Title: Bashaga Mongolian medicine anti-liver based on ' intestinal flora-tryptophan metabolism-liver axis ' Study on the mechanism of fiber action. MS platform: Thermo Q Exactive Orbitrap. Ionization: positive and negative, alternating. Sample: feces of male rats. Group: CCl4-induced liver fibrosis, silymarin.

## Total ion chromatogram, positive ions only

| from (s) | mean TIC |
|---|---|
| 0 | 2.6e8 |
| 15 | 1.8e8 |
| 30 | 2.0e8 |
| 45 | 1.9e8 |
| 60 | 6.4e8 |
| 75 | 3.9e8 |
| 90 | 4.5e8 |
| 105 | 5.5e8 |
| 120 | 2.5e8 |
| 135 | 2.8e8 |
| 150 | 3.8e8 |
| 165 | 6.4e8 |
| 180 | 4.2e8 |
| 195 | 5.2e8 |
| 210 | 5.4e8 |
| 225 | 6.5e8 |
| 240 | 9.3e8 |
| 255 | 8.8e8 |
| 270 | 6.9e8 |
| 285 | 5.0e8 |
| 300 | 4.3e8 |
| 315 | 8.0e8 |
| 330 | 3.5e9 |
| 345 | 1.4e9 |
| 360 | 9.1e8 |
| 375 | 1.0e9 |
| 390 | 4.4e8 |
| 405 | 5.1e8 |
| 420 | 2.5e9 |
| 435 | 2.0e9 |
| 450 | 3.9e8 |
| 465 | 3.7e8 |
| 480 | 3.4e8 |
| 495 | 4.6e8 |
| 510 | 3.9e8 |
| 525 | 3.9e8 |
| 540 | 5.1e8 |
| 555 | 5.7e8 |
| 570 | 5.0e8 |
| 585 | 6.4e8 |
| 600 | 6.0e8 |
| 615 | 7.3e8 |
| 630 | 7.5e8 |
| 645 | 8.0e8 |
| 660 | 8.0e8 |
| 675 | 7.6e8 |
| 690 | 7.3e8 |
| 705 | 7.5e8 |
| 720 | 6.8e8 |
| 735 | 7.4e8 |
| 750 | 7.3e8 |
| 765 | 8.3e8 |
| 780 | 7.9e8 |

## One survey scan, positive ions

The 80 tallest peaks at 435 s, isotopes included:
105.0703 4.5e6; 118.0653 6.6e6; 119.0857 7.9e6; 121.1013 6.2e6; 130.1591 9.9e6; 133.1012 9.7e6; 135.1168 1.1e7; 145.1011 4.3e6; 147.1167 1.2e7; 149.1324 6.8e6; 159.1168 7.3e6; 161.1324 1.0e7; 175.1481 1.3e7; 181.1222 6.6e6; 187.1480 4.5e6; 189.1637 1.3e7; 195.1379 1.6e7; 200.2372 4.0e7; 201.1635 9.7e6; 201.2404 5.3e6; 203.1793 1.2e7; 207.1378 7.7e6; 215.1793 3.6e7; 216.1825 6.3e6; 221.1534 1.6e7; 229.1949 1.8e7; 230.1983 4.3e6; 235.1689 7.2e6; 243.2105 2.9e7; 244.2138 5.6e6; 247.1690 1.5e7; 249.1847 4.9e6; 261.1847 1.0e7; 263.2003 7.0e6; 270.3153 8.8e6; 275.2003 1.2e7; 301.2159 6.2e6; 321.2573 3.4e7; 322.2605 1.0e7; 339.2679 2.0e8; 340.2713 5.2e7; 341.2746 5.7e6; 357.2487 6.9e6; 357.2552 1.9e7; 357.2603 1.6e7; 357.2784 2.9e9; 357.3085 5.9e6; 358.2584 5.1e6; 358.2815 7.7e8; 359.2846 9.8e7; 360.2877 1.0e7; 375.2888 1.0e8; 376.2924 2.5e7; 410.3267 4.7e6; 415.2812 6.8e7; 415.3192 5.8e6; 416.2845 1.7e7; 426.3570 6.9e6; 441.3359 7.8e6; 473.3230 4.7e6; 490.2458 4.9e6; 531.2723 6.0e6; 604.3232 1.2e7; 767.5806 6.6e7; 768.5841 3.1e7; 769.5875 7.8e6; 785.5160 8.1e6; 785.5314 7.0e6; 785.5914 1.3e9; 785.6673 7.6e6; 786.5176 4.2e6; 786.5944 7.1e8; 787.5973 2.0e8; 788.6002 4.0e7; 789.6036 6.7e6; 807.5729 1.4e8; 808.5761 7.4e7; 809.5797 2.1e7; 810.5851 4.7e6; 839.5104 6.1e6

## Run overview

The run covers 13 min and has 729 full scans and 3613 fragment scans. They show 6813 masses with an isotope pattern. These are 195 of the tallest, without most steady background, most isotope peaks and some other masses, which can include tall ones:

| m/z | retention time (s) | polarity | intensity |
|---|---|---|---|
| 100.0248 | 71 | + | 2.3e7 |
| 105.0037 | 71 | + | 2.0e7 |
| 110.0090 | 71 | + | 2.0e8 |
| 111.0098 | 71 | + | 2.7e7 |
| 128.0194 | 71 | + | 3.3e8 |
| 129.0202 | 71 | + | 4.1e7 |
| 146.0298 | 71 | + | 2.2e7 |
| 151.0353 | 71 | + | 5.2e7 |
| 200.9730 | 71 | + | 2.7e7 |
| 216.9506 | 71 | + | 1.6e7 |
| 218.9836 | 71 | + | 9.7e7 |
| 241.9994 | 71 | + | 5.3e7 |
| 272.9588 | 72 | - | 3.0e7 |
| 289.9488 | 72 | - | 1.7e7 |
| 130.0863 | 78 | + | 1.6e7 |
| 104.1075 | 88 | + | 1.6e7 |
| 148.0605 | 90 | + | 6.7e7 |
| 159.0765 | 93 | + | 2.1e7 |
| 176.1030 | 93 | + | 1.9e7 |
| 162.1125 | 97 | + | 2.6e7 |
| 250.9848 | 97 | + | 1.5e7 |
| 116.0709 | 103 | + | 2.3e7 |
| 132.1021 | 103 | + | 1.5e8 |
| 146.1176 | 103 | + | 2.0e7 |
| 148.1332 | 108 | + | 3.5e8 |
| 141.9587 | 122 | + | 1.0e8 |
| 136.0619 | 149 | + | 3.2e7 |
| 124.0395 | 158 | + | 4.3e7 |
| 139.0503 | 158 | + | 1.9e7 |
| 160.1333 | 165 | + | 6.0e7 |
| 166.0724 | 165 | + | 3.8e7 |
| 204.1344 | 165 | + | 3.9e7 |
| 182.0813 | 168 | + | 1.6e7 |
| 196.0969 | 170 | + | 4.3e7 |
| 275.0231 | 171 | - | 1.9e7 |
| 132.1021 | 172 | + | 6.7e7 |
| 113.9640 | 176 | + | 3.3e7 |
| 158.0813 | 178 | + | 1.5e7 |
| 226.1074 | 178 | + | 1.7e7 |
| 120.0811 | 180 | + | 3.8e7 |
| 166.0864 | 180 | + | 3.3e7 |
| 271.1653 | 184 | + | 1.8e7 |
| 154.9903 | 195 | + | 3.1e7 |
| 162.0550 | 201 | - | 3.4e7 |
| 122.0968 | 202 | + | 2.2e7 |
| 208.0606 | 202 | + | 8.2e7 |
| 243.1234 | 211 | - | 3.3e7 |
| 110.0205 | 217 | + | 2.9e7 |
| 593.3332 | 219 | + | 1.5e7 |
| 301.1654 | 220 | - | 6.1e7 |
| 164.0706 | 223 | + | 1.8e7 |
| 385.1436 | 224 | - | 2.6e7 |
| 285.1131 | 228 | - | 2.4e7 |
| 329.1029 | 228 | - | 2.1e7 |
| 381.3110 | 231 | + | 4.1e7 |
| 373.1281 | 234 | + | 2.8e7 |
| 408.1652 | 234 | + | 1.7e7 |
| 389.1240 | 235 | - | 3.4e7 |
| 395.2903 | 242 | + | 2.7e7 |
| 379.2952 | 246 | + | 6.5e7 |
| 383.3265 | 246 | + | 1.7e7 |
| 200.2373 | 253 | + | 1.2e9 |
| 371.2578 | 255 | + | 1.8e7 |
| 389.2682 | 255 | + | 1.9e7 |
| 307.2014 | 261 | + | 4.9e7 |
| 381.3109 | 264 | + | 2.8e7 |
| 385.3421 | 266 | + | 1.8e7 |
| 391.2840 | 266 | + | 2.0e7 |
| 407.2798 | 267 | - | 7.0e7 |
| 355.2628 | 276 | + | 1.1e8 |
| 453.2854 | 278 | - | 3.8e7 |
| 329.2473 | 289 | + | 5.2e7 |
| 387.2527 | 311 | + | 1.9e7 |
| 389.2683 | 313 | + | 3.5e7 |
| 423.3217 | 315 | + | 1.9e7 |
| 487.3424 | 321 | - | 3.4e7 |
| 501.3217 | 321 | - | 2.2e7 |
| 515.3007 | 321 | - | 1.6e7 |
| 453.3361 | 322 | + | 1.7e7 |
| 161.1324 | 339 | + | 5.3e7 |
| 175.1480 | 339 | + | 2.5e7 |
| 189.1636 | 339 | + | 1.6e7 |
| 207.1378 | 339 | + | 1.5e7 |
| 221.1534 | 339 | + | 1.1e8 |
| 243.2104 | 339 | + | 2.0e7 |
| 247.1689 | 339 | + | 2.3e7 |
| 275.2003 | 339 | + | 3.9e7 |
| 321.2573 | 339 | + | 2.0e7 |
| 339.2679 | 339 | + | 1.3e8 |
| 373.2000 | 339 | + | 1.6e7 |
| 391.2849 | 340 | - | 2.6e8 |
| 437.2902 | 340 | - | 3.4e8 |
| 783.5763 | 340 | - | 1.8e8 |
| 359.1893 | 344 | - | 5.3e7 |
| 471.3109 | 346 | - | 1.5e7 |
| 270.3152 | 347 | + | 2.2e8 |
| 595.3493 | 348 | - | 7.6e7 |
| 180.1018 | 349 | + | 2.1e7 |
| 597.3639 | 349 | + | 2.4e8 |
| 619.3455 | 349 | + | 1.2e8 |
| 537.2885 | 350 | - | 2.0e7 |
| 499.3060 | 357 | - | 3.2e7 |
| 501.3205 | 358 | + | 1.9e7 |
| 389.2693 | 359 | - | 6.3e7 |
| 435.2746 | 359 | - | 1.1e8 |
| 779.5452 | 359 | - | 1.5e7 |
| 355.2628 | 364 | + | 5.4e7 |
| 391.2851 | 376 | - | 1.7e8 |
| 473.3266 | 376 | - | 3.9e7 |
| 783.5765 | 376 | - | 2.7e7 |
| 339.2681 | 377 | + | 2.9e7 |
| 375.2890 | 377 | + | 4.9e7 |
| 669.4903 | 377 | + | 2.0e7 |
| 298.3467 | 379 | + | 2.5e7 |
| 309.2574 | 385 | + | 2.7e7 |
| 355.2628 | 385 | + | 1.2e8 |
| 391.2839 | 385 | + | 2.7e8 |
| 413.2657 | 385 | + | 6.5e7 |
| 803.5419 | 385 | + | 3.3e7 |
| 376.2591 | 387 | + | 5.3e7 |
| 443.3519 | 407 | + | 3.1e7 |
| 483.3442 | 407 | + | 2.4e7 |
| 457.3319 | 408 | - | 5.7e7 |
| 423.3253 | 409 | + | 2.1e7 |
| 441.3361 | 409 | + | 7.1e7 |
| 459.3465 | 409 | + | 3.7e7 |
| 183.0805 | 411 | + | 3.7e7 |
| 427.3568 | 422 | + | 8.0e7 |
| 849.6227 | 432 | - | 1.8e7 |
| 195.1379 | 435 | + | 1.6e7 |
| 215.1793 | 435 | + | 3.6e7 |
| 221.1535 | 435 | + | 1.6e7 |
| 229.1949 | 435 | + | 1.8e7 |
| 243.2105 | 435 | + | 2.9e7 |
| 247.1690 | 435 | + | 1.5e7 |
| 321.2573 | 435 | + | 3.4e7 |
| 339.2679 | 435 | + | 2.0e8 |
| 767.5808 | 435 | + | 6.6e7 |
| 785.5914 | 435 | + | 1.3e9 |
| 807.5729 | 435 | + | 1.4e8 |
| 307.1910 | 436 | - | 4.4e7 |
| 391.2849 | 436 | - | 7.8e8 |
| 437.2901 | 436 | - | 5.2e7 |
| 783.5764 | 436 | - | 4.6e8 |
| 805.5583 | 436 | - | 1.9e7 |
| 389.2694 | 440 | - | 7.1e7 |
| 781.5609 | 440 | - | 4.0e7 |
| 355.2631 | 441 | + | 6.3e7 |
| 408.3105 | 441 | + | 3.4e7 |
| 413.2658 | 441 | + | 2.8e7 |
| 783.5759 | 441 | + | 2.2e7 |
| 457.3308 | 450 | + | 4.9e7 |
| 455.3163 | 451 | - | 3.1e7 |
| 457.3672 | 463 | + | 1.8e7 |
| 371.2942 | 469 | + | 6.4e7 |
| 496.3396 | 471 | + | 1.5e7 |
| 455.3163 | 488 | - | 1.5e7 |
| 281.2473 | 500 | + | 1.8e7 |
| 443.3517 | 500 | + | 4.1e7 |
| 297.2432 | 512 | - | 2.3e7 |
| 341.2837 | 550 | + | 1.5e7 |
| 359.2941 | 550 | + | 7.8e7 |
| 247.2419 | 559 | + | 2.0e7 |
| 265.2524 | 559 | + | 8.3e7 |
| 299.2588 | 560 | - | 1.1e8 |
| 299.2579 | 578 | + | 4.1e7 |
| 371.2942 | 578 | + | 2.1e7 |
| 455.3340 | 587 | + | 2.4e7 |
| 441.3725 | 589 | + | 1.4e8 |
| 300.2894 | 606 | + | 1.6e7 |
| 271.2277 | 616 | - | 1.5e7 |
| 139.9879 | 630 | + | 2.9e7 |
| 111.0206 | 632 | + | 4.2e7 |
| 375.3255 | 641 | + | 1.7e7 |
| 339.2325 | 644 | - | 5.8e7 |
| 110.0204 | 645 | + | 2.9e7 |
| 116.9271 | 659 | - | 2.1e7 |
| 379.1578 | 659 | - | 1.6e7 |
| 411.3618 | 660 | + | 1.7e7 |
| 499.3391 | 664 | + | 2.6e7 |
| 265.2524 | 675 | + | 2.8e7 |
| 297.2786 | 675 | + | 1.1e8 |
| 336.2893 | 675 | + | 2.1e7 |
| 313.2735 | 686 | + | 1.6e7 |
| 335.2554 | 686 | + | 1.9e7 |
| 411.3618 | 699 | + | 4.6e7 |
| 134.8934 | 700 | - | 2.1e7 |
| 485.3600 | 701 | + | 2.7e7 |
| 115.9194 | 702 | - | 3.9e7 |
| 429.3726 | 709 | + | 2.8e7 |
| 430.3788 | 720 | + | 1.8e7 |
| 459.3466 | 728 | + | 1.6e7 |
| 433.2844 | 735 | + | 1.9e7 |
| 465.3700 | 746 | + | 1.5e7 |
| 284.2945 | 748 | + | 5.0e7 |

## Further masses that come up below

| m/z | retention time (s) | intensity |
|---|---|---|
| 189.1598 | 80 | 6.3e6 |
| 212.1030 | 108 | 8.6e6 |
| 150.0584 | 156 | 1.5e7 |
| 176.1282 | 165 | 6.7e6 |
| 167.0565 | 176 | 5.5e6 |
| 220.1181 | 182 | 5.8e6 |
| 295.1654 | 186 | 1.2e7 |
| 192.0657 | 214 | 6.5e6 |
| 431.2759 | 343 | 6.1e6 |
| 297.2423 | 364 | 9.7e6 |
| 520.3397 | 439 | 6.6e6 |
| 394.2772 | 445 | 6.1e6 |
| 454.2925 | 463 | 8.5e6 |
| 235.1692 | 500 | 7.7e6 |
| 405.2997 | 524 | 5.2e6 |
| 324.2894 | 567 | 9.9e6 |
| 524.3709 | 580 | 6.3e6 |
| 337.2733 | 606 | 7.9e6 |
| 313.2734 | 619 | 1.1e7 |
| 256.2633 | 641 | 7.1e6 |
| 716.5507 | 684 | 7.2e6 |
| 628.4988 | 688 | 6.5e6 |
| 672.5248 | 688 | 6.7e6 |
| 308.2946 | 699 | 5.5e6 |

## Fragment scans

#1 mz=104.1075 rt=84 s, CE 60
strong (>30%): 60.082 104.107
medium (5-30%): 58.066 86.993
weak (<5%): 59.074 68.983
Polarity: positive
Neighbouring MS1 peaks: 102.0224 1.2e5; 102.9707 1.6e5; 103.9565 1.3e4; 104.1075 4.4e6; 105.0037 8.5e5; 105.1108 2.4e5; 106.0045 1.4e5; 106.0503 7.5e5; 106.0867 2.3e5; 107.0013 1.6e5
[M]+ of C5H14NO: Choline, C[N+](C)(C)CCO. Class: Organonitrogen compounds.
Fragment ions:
- 58.066 C3H8N+ dimethyliminium
- 60.082 C3H10N+ protonated trimethylamine
- 104.107 precursor
Candidates for C5H14NO [M]+, with the chance of each:
- Choline, C[N+](C)(C)CCO, p=0.93
- other, p=0.07

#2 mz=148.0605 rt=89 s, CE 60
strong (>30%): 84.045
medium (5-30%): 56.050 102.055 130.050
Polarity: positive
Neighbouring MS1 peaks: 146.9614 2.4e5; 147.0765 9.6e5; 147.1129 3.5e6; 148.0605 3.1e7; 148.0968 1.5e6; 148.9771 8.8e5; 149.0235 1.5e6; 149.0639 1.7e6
glutamic acid, C5H9NO4, [M+H]+, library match (level 2). SMILES NC(CCC(=O)O)C(=O)O. Belongs to Organic acids and derivatives / Carboxylic acids and derivatives.
Fragment ions:
- 56.050 C3H6N+ loss of C2H4O4
- 84.045 C4H6NO+ loss of CH2O2 + H2O
- 102.055 C4H8NO2+ loss of CH2O2
- 130.050 C5H8NO3+ loss of H2O

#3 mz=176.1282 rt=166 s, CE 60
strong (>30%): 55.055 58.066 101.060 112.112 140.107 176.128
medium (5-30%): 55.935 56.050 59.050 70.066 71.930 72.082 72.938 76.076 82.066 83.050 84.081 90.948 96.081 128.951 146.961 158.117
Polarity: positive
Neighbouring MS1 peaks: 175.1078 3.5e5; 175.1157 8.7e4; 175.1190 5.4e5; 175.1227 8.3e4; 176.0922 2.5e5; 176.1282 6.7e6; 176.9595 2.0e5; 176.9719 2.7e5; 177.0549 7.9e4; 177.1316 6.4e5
Likely 5-(2-hydroxypropylamino)pentanoic acid, CC(O)CNCCCCC(=O)O (C8H17NO3, [M+H]+).
Fragment ions:
- 55.055 C4H7+ loss of C4H11NO3
- 56.050 C3H6N+ loss of C5H12O3
- 58.066 C3H8N+ loss of C5H10O3
- 59.050 C3H7O+ loss of C5H11NO2
- 70.066 C4H8N+ loss of C4H10O3
- 72.082 C4H10N+ loss of C4H8O3
- 76.076 C3H10NO+ loss of C5H8O2
- 82.066 C5H8N+
- 83.050 C5H7O+
- 84.081 C5H10N+ loss of C3H8O3
- 96.081 C6H10N+
- 101.060 C5H9O2+ loss of C3H9NO
- 112.112 C7H14N+ loss of CH2O2 + H2O
- 140.107 C8H14NO+ loss of 2 H2O
- 158.117 C8H16NO2+ loss of H2O
- 176.128 precursor
Candidates for C8H17NO3 [M+H]+, with the chance of each:
- 5-(2-hydroxypropylamino)pentanoic acid, CC(O)CNCCCCC(=O)O, p=0.77
- other, p=0.23

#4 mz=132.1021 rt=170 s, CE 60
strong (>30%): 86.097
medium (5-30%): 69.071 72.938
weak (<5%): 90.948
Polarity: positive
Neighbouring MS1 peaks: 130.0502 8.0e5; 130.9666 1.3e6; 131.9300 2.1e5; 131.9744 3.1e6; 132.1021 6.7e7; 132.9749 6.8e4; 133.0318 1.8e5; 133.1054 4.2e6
Tentatively Isoleucine, CCC(C)C(N)C(=O)O or a related isomer (C6H13NO2, [M+H]+). Class: Carboxylic acids and derivatives.
Fragment ions:
- 69.071 C5H9+ loss of CH5NO2
- 86.097 C5H12N+ loss of CH2O2

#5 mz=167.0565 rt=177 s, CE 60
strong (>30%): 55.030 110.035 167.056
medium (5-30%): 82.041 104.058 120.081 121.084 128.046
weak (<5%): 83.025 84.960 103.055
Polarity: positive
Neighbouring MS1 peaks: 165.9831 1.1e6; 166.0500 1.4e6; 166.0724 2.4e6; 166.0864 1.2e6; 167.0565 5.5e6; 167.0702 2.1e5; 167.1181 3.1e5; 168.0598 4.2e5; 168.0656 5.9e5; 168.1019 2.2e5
Likely 1-Methylxanthine, Cn1c(=O)[nH]c2nc[nH]c2c1=O (C6H6N4O2, [M+H]+). Class: Imidazopyrimidines.
Fragment ions:
- 55.030 C2H3N2+ loss of C4H4N2O2
- 82.041 C3H4N3+ loss of C3H3NO2
- 83.025 C3H3N2O+ loss of C3H4N2O
- 110.035 C4H4N3O+ loss of C2H3NO
- 128.046 C4H6N3O2+ loss of C2HN
- 167.056 precursor
Candidates for C6H6N4O2 [M+H]+, with the chance of each:
- 1-Methylxanthine, Cn1c(=O)[nH]c2nc[nH]c2c1=O, p=0.71
- 3-imino-5-methylpyrrolo[3,4-c]pyrazole-4,6-diol, Cn1c(O)c2c(c1O)C(=N)N=N2, p=0.06
- other, p=0.23

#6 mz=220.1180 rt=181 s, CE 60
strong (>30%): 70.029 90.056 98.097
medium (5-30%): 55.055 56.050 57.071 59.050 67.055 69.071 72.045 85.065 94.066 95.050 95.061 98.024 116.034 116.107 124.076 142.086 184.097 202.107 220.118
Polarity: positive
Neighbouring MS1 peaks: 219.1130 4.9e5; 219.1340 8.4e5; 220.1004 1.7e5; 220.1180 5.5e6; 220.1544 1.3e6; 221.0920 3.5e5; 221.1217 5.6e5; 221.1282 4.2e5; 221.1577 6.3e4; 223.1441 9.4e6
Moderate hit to pantothenic acid, CC(C)(CO)C(O)C(=O)NCCC(=O)O; C9H17NO5 as [M+H]+. The formula is firmer than the structure. Belongs to Organic oxygen compounds > Organooxygen compounds.
Fragment ions:
- 55.055 C4H7+ loss of C5H11NO5
- 57.071 C4H9+ loss of C5H9NO5
- 59.050 C3H7O+ loss of C6H11NO4
- 67.055 C5H7+ loss of C4H11NO5
- 69.071 C5H9+ loss of C4H9NO5
- 70.029 C3H4NO+ loss of C6H14O4
- 72.045 C3H6NO+ loss of C6H12O4
- 85.065 C5H9O+ loss of C4H9NO4
- 90.056 C3H8NO2+ loss of C6H10O3
- 95.050 C6H7O+
- 98.024 C4H4NO2+
- 116.034 C4H6NO3+ loss of C5H12O2
- 124.076 C7H10NO+
- 142.086 C7H12NO2+ loss of C2H6O3
- 184.097 C9H14NO3+ loss of 2 H2O
- 202.107 C9H16NO4+ loss of H2O
- 220.118 precursor

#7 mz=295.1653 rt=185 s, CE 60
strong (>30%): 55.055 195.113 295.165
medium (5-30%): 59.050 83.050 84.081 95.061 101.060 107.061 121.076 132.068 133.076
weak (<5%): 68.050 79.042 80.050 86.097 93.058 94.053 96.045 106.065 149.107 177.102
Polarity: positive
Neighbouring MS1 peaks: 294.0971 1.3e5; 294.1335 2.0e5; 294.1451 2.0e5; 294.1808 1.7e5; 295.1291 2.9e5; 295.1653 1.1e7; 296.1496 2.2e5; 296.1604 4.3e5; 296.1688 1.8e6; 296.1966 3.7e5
Tentatively H-Tyr-Leu-OH, CC(C)CC(NC(=O)C(N)Cc1ccc(O)cc1)C(=O)O or a related isomer (C15H22N2O4, [M+H]+). This spectrum alone may not be enough to confirm it.
Fragment ions:
- 55.055 C4H7+
- 59.050 C3H7O+
- 68.050 C4H6N+
- 80.050 C5H6N+
- 83.050 C5H7O+
- 84.081 C5H10N+
- 86.097 C5H12N+
- 95.061 C5H7N2+
- 96.045 C5H6NO+ loss of C10H17NO3
- 101.060 C5H9O2+ loss of C10H14N2O2
- 106.065 C7H8N+ loss of C8H15NO4
- 107.061 C6H7N2+ loss of C9H16O4
- 121.076 C7H9N2+ loss of C8H14O4
- 133.076 C8H9N2+ loss of C7H14O4
- 149.107 C9H13N2+ loss of C6H10O4
- 177.102 C10H13N2O+ loss of C5H10O3
- 195.113 C10H15N2O2+ loss of C5H8O2
- 295.165 precursor

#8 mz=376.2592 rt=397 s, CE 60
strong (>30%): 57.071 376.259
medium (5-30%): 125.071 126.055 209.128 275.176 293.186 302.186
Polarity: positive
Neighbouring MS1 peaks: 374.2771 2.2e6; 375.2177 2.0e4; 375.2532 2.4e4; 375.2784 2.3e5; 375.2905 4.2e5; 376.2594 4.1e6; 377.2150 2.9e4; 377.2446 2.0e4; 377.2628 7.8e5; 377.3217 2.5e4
Likely CC(C)(C)C(=O)Nc1cc(NC(=O)C(C)(C)C)cc(NC(=O)C(C)(C)C)c1 (C21H33N3O3, [M+H]+). Class: Benzene and substituted derivatives.
Fragment ions:
- 57.071 C4H9+
- 125.071 C6H9N2O+
- 126.055 C6H8NO2+
- 275.176 C16H23N2O2+ loss of C5H11NO
- 376.259 precursor
Candidates for C21H33N3O3 [M+H]+, with the chance of each:
- CC(C)(C)C(=O)Nc1cc(NC(=O)C(C)(C)C)cc(NC(=O)C(C)(C)C)c1, p=0.74
- other, p=0.26

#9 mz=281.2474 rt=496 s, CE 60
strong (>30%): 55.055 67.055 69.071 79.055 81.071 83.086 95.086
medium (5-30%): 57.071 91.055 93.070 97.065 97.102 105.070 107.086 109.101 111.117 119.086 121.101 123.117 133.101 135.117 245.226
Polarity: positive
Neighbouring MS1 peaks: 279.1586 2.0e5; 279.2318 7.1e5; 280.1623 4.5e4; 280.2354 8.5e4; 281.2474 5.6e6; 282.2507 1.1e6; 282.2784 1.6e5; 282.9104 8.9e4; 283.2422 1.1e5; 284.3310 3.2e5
Lipid FA 18:2 (C18H32O2, [M+H]+), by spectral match. The isomer Chaulmoogric Acid fits about as well. Compound class: fatty acid.
Fragment ions:
- 55.055 C4H7+
- 57.071 C4H9+
- 67.055 C5H7+
- 69.071 C5H9+
- 79.055 C6H7+
- 81.071 C6H9+
- 83.086 C6H11+ loss of C12H22O2
- 91.055 C7H7+
- 93.070 C7H9+ loss of C11H24O2
- 95.086 C7H11+ loss of C11H22O2
- 97.065 C6H9O+ loss of C12H24O
- 97.102 C7H13+ loss of C11H20O2
- 105.070 C8H9+
- 107.086 C8H11+ loss of C10H22O2
- 109.101 C8H13+ loss of C10H20O2
- 111.117 C8H15+ loss of C10H18O2
- 119.086 C9H11+
- 121.101 C9H13+ loss of C9H20O2
- 123.117 C9H15+ loss of C9H18O2
- 133.101 C10H13+
- 135.117 C10H15+ loss of C8H18O2

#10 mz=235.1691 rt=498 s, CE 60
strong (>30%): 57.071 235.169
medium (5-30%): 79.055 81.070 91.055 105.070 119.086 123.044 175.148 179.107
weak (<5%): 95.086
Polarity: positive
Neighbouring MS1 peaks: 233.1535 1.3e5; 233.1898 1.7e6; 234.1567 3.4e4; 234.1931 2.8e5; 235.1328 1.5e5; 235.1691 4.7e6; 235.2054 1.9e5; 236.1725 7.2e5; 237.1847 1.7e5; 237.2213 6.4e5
Tentatively 3,5-Ditert-butyl-4-hydroxybenzaldehyde, CC(C)(C)c1cc(C=O)cc(C(C)(C)C)c1O (C15H22O2, [M+H]+).
Fragment ions:
- 57.071 C4H9+ loss of C11H14O2
- 79.055 C6H7+ loss of C9H16O2
- 81.070 C6H9+ loss of C9H14O2
- 91.055 C7H7+ loss of C8H16O2
- 95.086 C7H11+ loss of C8H12O2
- 105.070 C8H9+ loss of C7H14O2
- 119.086 C9H11+ loss of C6H12O2
- 123.044 C7H7O2+ loss of C8H16
- 175.148 C13H19+ loss of C2H4O2
- 179.107 C11H15O2+ loss of C4H8
- 235.169 precursor
Candidates for C15H22O2 [M+H]+, with the chance of each:
- 3,5-Ditert-butyl-4-hydroxybenzaldehyde, CC(C)(C)c1cc(C=O)cc(C(C)(C)C)c1O, p=0.52
- 3,5-Di-tert-butylsalicylaldehyde, CC(C)(C)c1cc(C=O)c(O)c(C(C)(C)C)c1, p=0.12
- other, p=0.36

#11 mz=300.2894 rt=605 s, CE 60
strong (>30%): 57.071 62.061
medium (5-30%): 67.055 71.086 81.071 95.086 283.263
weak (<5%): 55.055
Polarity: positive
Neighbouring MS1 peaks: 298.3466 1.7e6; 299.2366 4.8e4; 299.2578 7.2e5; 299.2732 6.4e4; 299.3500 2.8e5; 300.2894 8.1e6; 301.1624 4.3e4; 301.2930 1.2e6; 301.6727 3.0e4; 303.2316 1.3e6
Likely Palmitoylethanolamide, CCCCCCCCCCCCCCCC(=O)NCCO or a close isomer (C18H37NO2, [M+H]+). Class: Organonitrogen compounds.
Fragment ions:
- 55.055 C4H7+
- 57.071 C4H9+
- 62.061 C2H8NO+
- 67.055 C5H7+
- 71.086 C5H11+
- 81.071 C6H9+
- 95.086 C7H11+

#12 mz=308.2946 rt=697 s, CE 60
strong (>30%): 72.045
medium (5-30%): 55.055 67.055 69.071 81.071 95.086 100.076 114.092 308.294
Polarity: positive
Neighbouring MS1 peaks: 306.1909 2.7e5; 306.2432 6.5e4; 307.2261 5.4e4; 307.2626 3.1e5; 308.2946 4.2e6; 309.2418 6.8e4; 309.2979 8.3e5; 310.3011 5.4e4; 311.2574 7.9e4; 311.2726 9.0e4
A weak lead: FA 18:2 amide of dimethylamine, C20H37NO, [M+H]+.
Fragment ions:
- 55.055 C4H7+
- 67.055 C5H7+
- 69.071 C5H9+
- 72.045 C3H6NO+
- 81.071 C6H9+
- 95.086 C7H11+
- 100.076 C5H10NO+
- 114.092 C6H12NO+ loss of C14H26
- 308.294 precursor

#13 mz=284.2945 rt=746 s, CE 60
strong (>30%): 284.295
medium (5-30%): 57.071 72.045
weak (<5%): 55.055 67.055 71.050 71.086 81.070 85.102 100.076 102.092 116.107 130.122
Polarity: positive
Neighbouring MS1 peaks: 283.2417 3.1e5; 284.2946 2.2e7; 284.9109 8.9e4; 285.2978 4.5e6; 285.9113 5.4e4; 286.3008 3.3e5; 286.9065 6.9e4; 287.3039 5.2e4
Tentatively N,N-dimethylhexadecanamide, CCCCCCCCCCCCCCCC(=O)N(C)C or a related isomer (C18H37NO, [M+H]+). Class: Fatty Acyls.
Fragment ions:
- 55.055 C4H7+
- 57.071 C4H9+
- 67.055 C5H7+
- 71.050 C4H7O+
- 71.086 C5H11+
- 72.045 C3H6NO+
- 81.070 C6H9+
- 85.102 C6H13+ loss of C12H25NO
- 100.076 C5H10NO+ loss of C13H28
- 102.092 C5H12NO+ loss of C13H26
- 116.107 C6H14NO+ loss of C12H24
- 130.122 C7H16NO+ loss of C11H22
- 284.295 precursor

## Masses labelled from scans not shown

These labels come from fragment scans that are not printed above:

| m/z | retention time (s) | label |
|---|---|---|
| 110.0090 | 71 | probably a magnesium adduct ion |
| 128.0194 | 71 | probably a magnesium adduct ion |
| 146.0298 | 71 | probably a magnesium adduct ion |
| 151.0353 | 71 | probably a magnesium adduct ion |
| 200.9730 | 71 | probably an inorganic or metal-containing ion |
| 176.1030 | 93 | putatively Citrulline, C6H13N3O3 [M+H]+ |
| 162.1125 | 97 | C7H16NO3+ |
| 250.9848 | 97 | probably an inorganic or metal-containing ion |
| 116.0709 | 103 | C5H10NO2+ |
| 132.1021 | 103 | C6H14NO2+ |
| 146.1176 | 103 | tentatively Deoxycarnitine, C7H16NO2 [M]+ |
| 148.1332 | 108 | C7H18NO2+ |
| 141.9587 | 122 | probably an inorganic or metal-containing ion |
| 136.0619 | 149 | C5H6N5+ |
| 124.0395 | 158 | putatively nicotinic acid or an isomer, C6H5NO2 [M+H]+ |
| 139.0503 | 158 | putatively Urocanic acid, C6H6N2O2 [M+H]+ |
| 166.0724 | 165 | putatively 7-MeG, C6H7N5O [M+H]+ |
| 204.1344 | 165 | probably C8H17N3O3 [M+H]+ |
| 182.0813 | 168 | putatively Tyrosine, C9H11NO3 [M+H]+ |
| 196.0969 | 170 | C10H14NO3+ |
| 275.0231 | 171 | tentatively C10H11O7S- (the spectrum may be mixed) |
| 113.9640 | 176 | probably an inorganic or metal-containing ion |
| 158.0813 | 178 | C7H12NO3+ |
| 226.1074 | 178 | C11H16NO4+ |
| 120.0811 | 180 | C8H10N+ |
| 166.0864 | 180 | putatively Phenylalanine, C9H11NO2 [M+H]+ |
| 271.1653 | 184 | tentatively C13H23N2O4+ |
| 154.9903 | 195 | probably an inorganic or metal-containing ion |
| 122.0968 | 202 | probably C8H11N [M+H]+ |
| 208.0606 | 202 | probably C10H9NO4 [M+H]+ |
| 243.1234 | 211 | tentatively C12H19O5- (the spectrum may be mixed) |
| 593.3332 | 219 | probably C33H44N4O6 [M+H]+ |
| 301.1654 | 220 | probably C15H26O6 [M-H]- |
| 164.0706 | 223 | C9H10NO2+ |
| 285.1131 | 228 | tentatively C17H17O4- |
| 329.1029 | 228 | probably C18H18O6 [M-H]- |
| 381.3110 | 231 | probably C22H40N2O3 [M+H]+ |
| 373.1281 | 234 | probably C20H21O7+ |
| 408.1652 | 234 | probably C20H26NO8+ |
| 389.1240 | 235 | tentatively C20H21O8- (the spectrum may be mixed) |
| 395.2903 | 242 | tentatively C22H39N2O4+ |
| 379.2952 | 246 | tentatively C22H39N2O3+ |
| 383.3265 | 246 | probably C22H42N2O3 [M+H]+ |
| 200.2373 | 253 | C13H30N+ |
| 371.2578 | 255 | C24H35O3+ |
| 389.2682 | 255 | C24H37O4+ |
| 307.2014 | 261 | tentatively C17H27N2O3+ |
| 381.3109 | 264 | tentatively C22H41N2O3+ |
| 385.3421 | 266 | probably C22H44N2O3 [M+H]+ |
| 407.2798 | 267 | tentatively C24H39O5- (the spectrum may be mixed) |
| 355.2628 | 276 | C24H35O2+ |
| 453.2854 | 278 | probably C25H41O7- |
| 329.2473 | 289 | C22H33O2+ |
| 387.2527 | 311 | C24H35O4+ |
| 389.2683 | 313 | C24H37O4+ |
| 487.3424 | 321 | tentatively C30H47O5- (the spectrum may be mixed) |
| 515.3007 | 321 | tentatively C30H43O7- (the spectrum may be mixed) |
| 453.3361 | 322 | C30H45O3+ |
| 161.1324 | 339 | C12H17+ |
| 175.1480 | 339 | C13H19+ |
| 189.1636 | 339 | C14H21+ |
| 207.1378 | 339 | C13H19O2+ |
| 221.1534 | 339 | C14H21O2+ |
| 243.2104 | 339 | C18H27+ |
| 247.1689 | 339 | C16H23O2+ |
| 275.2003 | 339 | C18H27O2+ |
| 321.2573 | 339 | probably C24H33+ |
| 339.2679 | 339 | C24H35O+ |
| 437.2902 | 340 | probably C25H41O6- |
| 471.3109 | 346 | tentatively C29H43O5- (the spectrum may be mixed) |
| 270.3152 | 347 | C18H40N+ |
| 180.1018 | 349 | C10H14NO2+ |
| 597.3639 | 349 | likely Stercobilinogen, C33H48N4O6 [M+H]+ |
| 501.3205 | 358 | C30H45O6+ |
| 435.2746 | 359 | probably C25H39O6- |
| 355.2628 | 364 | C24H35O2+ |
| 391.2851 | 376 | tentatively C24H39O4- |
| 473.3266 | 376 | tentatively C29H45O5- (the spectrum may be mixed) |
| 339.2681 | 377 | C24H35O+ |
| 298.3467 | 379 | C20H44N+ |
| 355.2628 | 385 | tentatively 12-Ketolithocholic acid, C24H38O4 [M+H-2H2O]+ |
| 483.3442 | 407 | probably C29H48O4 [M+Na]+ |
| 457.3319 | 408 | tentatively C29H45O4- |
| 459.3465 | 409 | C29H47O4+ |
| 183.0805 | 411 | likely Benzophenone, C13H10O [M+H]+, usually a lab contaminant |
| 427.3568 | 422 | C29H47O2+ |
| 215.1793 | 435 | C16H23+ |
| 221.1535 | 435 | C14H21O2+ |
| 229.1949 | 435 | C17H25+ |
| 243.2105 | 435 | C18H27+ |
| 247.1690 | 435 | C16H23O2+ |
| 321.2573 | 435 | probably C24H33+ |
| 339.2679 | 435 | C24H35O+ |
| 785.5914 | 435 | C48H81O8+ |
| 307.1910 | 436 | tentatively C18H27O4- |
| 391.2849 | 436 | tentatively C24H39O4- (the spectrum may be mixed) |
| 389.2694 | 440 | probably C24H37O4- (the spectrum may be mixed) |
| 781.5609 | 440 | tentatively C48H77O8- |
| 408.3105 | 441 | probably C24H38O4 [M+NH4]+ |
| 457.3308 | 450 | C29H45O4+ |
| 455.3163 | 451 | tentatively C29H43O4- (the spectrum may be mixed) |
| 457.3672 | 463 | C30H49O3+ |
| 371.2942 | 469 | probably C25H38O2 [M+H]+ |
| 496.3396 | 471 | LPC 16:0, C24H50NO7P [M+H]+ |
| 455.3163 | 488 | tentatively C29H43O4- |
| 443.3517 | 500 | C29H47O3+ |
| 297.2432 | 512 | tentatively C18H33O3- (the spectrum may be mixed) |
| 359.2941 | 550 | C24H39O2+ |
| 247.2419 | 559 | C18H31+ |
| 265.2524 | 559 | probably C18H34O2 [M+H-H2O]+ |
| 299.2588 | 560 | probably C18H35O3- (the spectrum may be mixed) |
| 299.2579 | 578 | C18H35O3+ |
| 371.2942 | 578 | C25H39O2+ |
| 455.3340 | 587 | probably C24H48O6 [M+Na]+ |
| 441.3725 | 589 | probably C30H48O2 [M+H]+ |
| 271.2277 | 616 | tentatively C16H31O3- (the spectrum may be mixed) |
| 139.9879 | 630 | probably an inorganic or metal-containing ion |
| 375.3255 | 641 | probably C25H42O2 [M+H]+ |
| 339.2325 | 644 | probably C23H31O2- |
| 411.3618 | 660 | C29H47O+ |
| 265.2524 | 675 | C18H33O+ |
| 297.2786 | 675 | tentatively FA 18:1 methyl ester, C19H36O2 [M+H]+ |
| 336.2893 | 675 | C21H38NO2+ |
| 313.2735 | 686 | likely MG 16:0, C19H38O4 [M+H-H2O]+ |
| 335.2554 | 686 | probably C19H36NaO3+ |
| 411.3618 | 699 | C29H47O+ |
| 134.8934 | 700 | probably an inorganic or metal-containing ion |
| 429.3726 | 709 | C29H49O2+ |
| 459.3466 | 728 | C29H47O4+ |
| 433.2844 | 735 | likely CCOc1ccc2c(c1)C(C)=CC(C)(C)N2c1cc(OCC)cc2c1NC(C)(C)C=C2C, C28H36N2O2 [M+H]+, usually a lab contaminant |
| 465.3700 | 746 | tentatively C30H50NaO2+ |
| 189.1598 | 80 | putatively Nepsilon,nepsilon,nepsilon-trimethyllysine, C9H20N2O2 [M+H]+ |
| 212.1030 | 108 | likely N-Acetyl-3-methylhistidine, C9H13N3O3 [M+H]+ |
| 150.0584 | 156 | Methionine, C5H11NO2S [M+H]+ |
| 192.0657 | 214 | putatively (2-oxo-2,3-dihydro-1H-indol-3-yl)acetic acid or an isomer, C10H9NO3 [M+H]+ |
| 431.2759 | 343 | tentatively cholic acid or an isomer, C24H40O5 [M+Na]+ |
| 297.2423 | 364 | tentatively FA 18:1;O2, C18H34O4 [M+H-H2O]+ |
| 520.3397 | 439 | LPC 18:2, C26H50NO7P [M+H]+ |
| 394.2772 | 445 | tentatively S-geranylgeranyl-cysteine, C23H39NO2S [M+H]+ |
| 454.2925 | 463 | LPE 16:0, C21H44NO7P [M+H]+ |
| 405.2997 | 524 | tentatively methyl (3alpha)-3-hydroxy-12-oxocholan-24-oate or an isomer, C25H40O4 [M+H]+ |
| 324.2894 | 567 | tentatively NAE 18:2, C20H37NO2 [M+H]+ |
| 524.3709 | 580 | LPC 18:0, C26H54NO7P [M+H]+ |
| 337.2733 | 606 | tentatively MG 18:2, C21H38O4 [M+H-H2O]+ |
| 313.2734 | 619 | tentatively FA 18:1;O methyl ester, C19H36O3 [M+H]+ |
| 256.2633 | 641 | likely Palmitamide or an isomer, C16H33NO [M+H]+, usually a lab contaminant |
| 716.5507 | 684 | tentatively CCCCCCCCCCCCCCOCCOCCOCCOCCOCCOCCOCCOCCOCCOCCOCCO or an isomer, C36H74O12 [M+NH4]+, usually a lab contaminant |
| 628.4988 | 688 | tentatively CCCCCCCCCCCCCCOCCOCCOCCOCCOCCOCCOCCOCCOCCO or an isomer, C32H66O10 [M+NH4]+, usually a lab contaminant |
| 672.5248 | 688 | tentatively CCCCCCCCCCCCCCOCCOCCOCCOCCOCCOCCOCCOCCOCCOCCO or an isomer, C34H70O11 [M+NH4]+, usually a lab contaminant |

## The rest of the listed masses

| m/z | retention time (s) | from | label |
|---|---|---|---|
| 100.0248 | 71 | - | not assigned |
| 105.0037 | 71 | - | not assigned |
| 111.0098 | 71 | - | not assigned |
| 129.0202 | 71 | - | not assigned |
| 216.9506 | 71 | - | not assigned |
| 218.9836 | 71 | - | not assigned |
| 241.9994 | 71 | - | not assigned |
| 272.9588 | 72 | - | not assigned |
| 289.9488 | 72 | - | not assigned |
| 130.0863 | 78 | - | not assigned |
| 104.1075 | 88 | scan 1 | Choline, C5H14NO [M]+ |
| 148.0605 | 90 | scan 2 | putatively glutamic acid, C5H9NO4 [M+H]+ |
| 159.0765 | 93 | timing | probably [M+H-NH3]+ of the molecule that gives 176.1030 (putatively Citrulline) |
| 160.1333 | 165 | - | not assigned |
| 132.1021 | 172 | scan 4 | tentatively Isoleucine or an isomer, C6H13NO2 [M+H]+ |
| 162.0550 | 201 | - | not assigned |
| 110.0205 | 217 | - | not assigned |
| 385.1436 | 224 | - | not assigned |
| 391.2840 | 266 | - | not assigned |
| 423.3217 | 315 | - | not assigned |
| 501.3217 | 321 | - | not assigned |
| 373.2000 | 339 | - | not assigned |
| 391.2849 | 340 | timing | probably [M-H]- of the molecule that gives 437.2902 (C24H40O4) |
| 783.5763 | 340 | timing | probably [2M-H]- of the molecule that gives 437.2902 (C24H40O4) |
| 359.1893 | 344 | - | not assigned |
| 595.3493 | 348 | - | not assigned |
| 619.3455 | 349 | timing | probably [M+Na]+ of the molecule that gives 597.3639 (likely Stercobilinogen) |
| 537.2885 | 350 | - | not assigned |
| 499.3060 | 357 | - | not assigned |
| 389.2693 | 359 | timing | probably [M-H]- of the molecule that gives 435.2746 (C24H38O4) |
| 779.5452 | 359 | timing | probably [2M-H]- of the molecule that gives 435.2746 (C24H38O4) |
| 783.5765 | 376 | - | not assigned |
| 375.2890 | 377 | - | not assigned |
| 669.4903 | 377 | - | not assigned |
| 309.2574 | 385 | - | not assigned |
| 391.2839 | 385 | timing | probably [M+H]+ of the molecule that gives 355.2628 (tentatively 12-Ketolithocholic acid) |
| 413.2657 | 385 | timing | probably [M+Na]+ of the molecule that gives 355.2628 (tentatively 12-Ketolithocholic acid) |
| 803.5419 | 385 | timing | probably [2M+Na]+ of the molecule that gives 355.2628 (tentatively 12-Ketolithocholic acid) |
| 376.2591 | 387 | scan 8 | likely CC(C)(C)C(=O)Nc1cc(NC(=O)C(C)(C)C)cc(NC(=O)C(C)(C)C)c1, C21H33N3O3 [M+H]+, usually a lab contaminant |
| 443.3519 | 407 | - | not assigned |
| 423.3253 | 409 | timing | probably [M+H-2H2O]+ of the molecule that gives 459.3465 (C29H46O4) |
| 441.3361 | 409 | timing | probably [M+H-H2O]+ of the molecule that gives 459.3465 (C29H46O4) |
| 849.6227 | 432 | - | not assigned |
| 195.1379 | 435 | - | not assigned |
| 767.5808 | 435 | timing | probably [M+H-H2O]+ of the molecule that gives 785.5914 (C48H80O8) |
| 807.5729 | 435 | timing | probably [M+Na]+ of the molecule that gives 785.5914 (C48H80O8) |
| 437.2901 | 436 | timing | probably [M+HCOO]- of the molecule that gives 391.2849 (tentatively C24H40O4) |
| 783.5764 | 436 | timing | probably [2M-H]- of the molecule that gives 391.2849 (tentatively C24H40O4) |
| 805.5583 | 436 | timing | probably [2M+Na-2H]- of the molecule that gives 391.2849 (tentatively C24H40O4) |
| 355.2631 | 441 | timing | probably [M+H-2H2O]+ of the molecule that gives 408.3105 (C24H38O4) |
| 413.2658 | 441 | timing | probably [M+Na]+ of the molecule that gives 408.3105 (C24H38O4) |
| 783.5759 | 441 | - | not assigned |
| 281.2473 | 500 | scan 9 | putatively FA 18:2 or an isomer, C18H32O2 [M+H]+ |
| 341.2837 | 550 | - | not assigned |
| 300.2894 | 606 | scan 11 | likely Palmitoylethanolamide or an isomer, C18H37NO2 [M+H]+ |
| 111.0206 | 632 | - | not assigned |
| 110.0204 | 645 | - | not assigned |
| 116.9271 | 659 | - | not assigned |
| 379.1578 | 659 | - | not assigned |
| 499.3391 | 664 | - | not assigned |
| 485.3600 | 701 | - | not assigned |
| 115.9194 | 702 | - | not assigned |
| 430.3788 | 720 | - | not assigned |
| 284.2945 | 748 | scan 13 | tentatively N,N-dimethylhexadecanamide or an isomer, C18H37NO [M+H]+, usually a lab contaminant |
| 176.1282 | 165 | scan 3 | likely 5-(2-hydroxypropylamino)pentanoic acid, C8H17NO3 [M+H]+ |
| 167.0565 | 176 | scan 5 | likely 1-Methylxanthine, C6H6N4O2 [M+H]+ |
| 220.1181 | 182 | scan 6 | tentatively pantothenic acid or an isomer, C9H17NO5 [M+H]+ |
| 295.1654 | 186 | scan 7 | tentatively H-Tyr-Leu-OH or an isomer, C15H22N2O4 [M+H]+ |
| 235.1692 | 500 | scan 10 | tentatively 3,5-Ditert-butyl-4-hydroxybenzaldehyde, C15H22O2 [M+H]+, usually a lab contaminant |
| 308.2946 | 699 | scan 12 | tentatively FA 18:2 amide of dimethylamine, C20H37NO [M+H]+ |

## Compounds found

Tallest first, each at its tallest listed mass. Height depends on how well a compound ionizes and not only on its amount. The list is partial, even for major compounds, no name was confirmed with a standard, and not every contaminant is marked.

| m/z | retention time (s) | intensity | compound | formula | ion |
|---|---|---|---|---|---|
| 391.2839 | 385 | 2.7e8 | tentatively 12-Ketolithocholic acid | C24H38O4 | probably [M+H]+ |
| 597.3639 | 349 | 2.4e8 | likely Stercobilinogen | C33H48N4O6 | [M+H]+ |
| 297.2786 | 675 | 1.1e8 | tentatively FA 18:1 methyl ester | C19H36O2 | [M+H]+ |
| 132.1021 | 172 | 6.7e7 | tentatively Isoleucine or an isomer | C6H13NO2 | [M+H]+ |
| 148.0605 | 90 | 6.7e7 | putatively glutamic acid | C5H9NO4 | [M+H]+ |
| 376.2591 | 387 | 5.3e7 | likely CC(C)(C)C(=O)Nc1cc(NC(=O)C(C)(C)C)cc(NC(=O)C(C)(C)C)c1, usually a lab contaminant | C21H33N3O3 | [M+H]+ |
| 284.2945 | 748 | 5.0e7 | tentatively N,N-dimethylhexadecanamide or an isomer, usually a lab contaminant | C18H37NO | [M+H]+ |
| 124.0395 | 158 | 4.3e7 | putatively nicotinic acid or an isomer | C6H5NO2 | [M+H]+ |
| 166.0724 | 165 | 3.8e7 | putatively 7-MeG | C6H7N5O | [M+H]+ |
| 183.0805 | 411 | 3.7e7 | likely Benzophenone, usually a lab contaminant | C13H10O | [M+H]+ |
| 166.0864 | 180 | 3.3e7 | putatively Phenylalanine | C9H11NO2 | [M+H]+ |
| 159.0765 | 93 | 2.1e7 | putatively Citrulline | C6H13N3O3 | probably [M+H-NH3]+ |
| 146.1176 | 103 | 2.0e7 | tentatively Deoxycarnitine | C7H16NO2 | [M]+ |
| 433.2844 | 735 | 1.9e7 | likely CCOc1ccc2c(c1)C(C)=CC(C)(C)N2c1cc(OCC)cc2c1NC(C)(C)C=C2C, usually a lab contaminant | C28H36N2O2 | [M+H]+ |
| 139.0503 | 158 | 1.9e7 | putatively Urocanic acid | C6H6N2O2 | [M+H]+ |
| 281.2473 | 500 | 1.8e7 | putatively FA 18:2 or an isomer | C18H32O2 | [M+H]+ |
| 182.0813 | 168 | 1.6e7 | putatively Tyrosine | C9H11NO3 | [M+H]+ |
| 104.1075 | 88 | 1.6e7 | Choline | C5H14NO | [M]+ |
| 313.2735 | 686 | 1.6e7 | likely MG 16:0 | C19H38O4 | [M+H-H2O]+ |
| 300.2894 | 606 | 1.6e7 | likely Palmitoylethanolamide or an isomer | C18H37NO2 | [M+H]+ |
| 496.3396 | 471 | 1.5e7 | LPC 16:0 | C24H50NO7P | [M+H]+ |
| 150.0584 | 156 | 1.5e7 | Methionine | C5H11NO2S | [M+H]+ |
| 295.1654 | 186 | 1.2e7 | tentatively H-Tyr-Leu-OH or an isomer | C15H22N2O4 | [M+H]+ |
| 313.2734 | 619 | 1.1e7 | tentatively FA 18:1;O methyl ester | C19H36O3 | [M+H]+ |
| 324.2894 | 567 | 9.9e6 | tentatively NAE 18:2 | C20H37NO2 | [M+H]+ |
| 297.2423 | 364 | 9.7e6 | tentatively FA 18:1;O2 | C18H34O4 | [M+H-H2O]+ |
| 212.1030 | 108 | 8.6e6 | likely N-Acetyl-3-methylhistidine | C9H13N3O3 | [M+H]+ |
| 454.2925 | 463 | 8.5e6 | LPE 16:0 | C21H44NO7P | [M+H]+ |
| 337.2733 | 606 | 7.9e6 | tentatively MG 18:2 | C21H38O4 | [M+H-H2O]+ |
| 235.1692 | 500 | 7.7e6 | tentatively 3,5-Ditert-butyl-4-hydroxybenzaldehyde, usually a lab contaminant | C15H22O2 | [M+H]+ |
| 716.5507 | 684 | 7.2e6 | tentatively CCCCCCCCCCCCCCOCCOCCOCCOCCOCCOCCOCCOCCOCCOCCOCCO or an isomer, usually a lab contaminant | C36H74O12 | [M+NH4]+ |
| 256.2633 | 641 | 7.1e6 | likely Palmitamide or an isomer, usually a lab contaminant | C16H33NO | [M+H]+ |
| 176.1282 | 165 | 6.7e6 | likely 5-(2-hydroxypropylamino)pentanoic acid | C8H17NO3 | [M+H]+ |
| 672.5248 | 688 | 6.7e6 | tentatively CCCCCCCCCCCCCCOCCOCCOCCOCCOCCOCCOCCOCCOCCOCCO or an isomer, usually a lab contaminant | C34H70O11 | [M+NH4]+ |
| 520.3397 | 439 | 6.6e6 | LPC 18:2 | C26H50NO7P | [M+H]+ |
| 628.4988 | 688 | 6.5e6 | tentatively CCCCCCCCCCCCCCOCCOCCOCCOCCOCCOCCOCCOCCOCCO or an isomer, usually a lab contaminant | C32H66O10 | [M+NH4]+ |
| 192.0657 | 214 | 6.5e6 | putatively (2-oxo-2,3-dihydro-1H-indol-3-yl)acetic acid or an isomer | C10H9NO3 | [M+H]+ |
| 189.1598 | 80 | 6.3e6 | putatively Nepsilon,nepsilon,nepsilon-trimethyllysine | C9H20N2O2 | [M+H]+ |
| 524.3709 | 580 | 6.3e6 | LPC 18:0 | C26H54NO7P | [M+H]+ |
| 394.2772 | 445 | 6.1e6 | tentatively S-geranylgeranyl-cysteine | C23H39NO2S | [M+H]+ |
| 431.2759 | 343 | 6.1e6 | tentatively cholic acid or an isomer | C24H40O5 | [M+Na]+ |
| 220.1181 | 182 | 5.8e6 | tentatively pantothenic acid or an isomer | C9H17NO5 | [M+H]+ |
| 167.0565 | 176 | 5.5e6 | likely 1-Methylxanthine | C6H6N4O2 | [M+H]+ |
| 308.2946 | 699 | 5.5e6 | tentatively FA 18:2 amide of dimethylamine | C20H37NO | [M+H]+ |
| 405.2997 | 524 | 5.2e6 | tentatively methyl (3alpha)-3-hydroxy-12-oxocholan-24-oate or an isomer | C25H40O4 | [M+H]+ |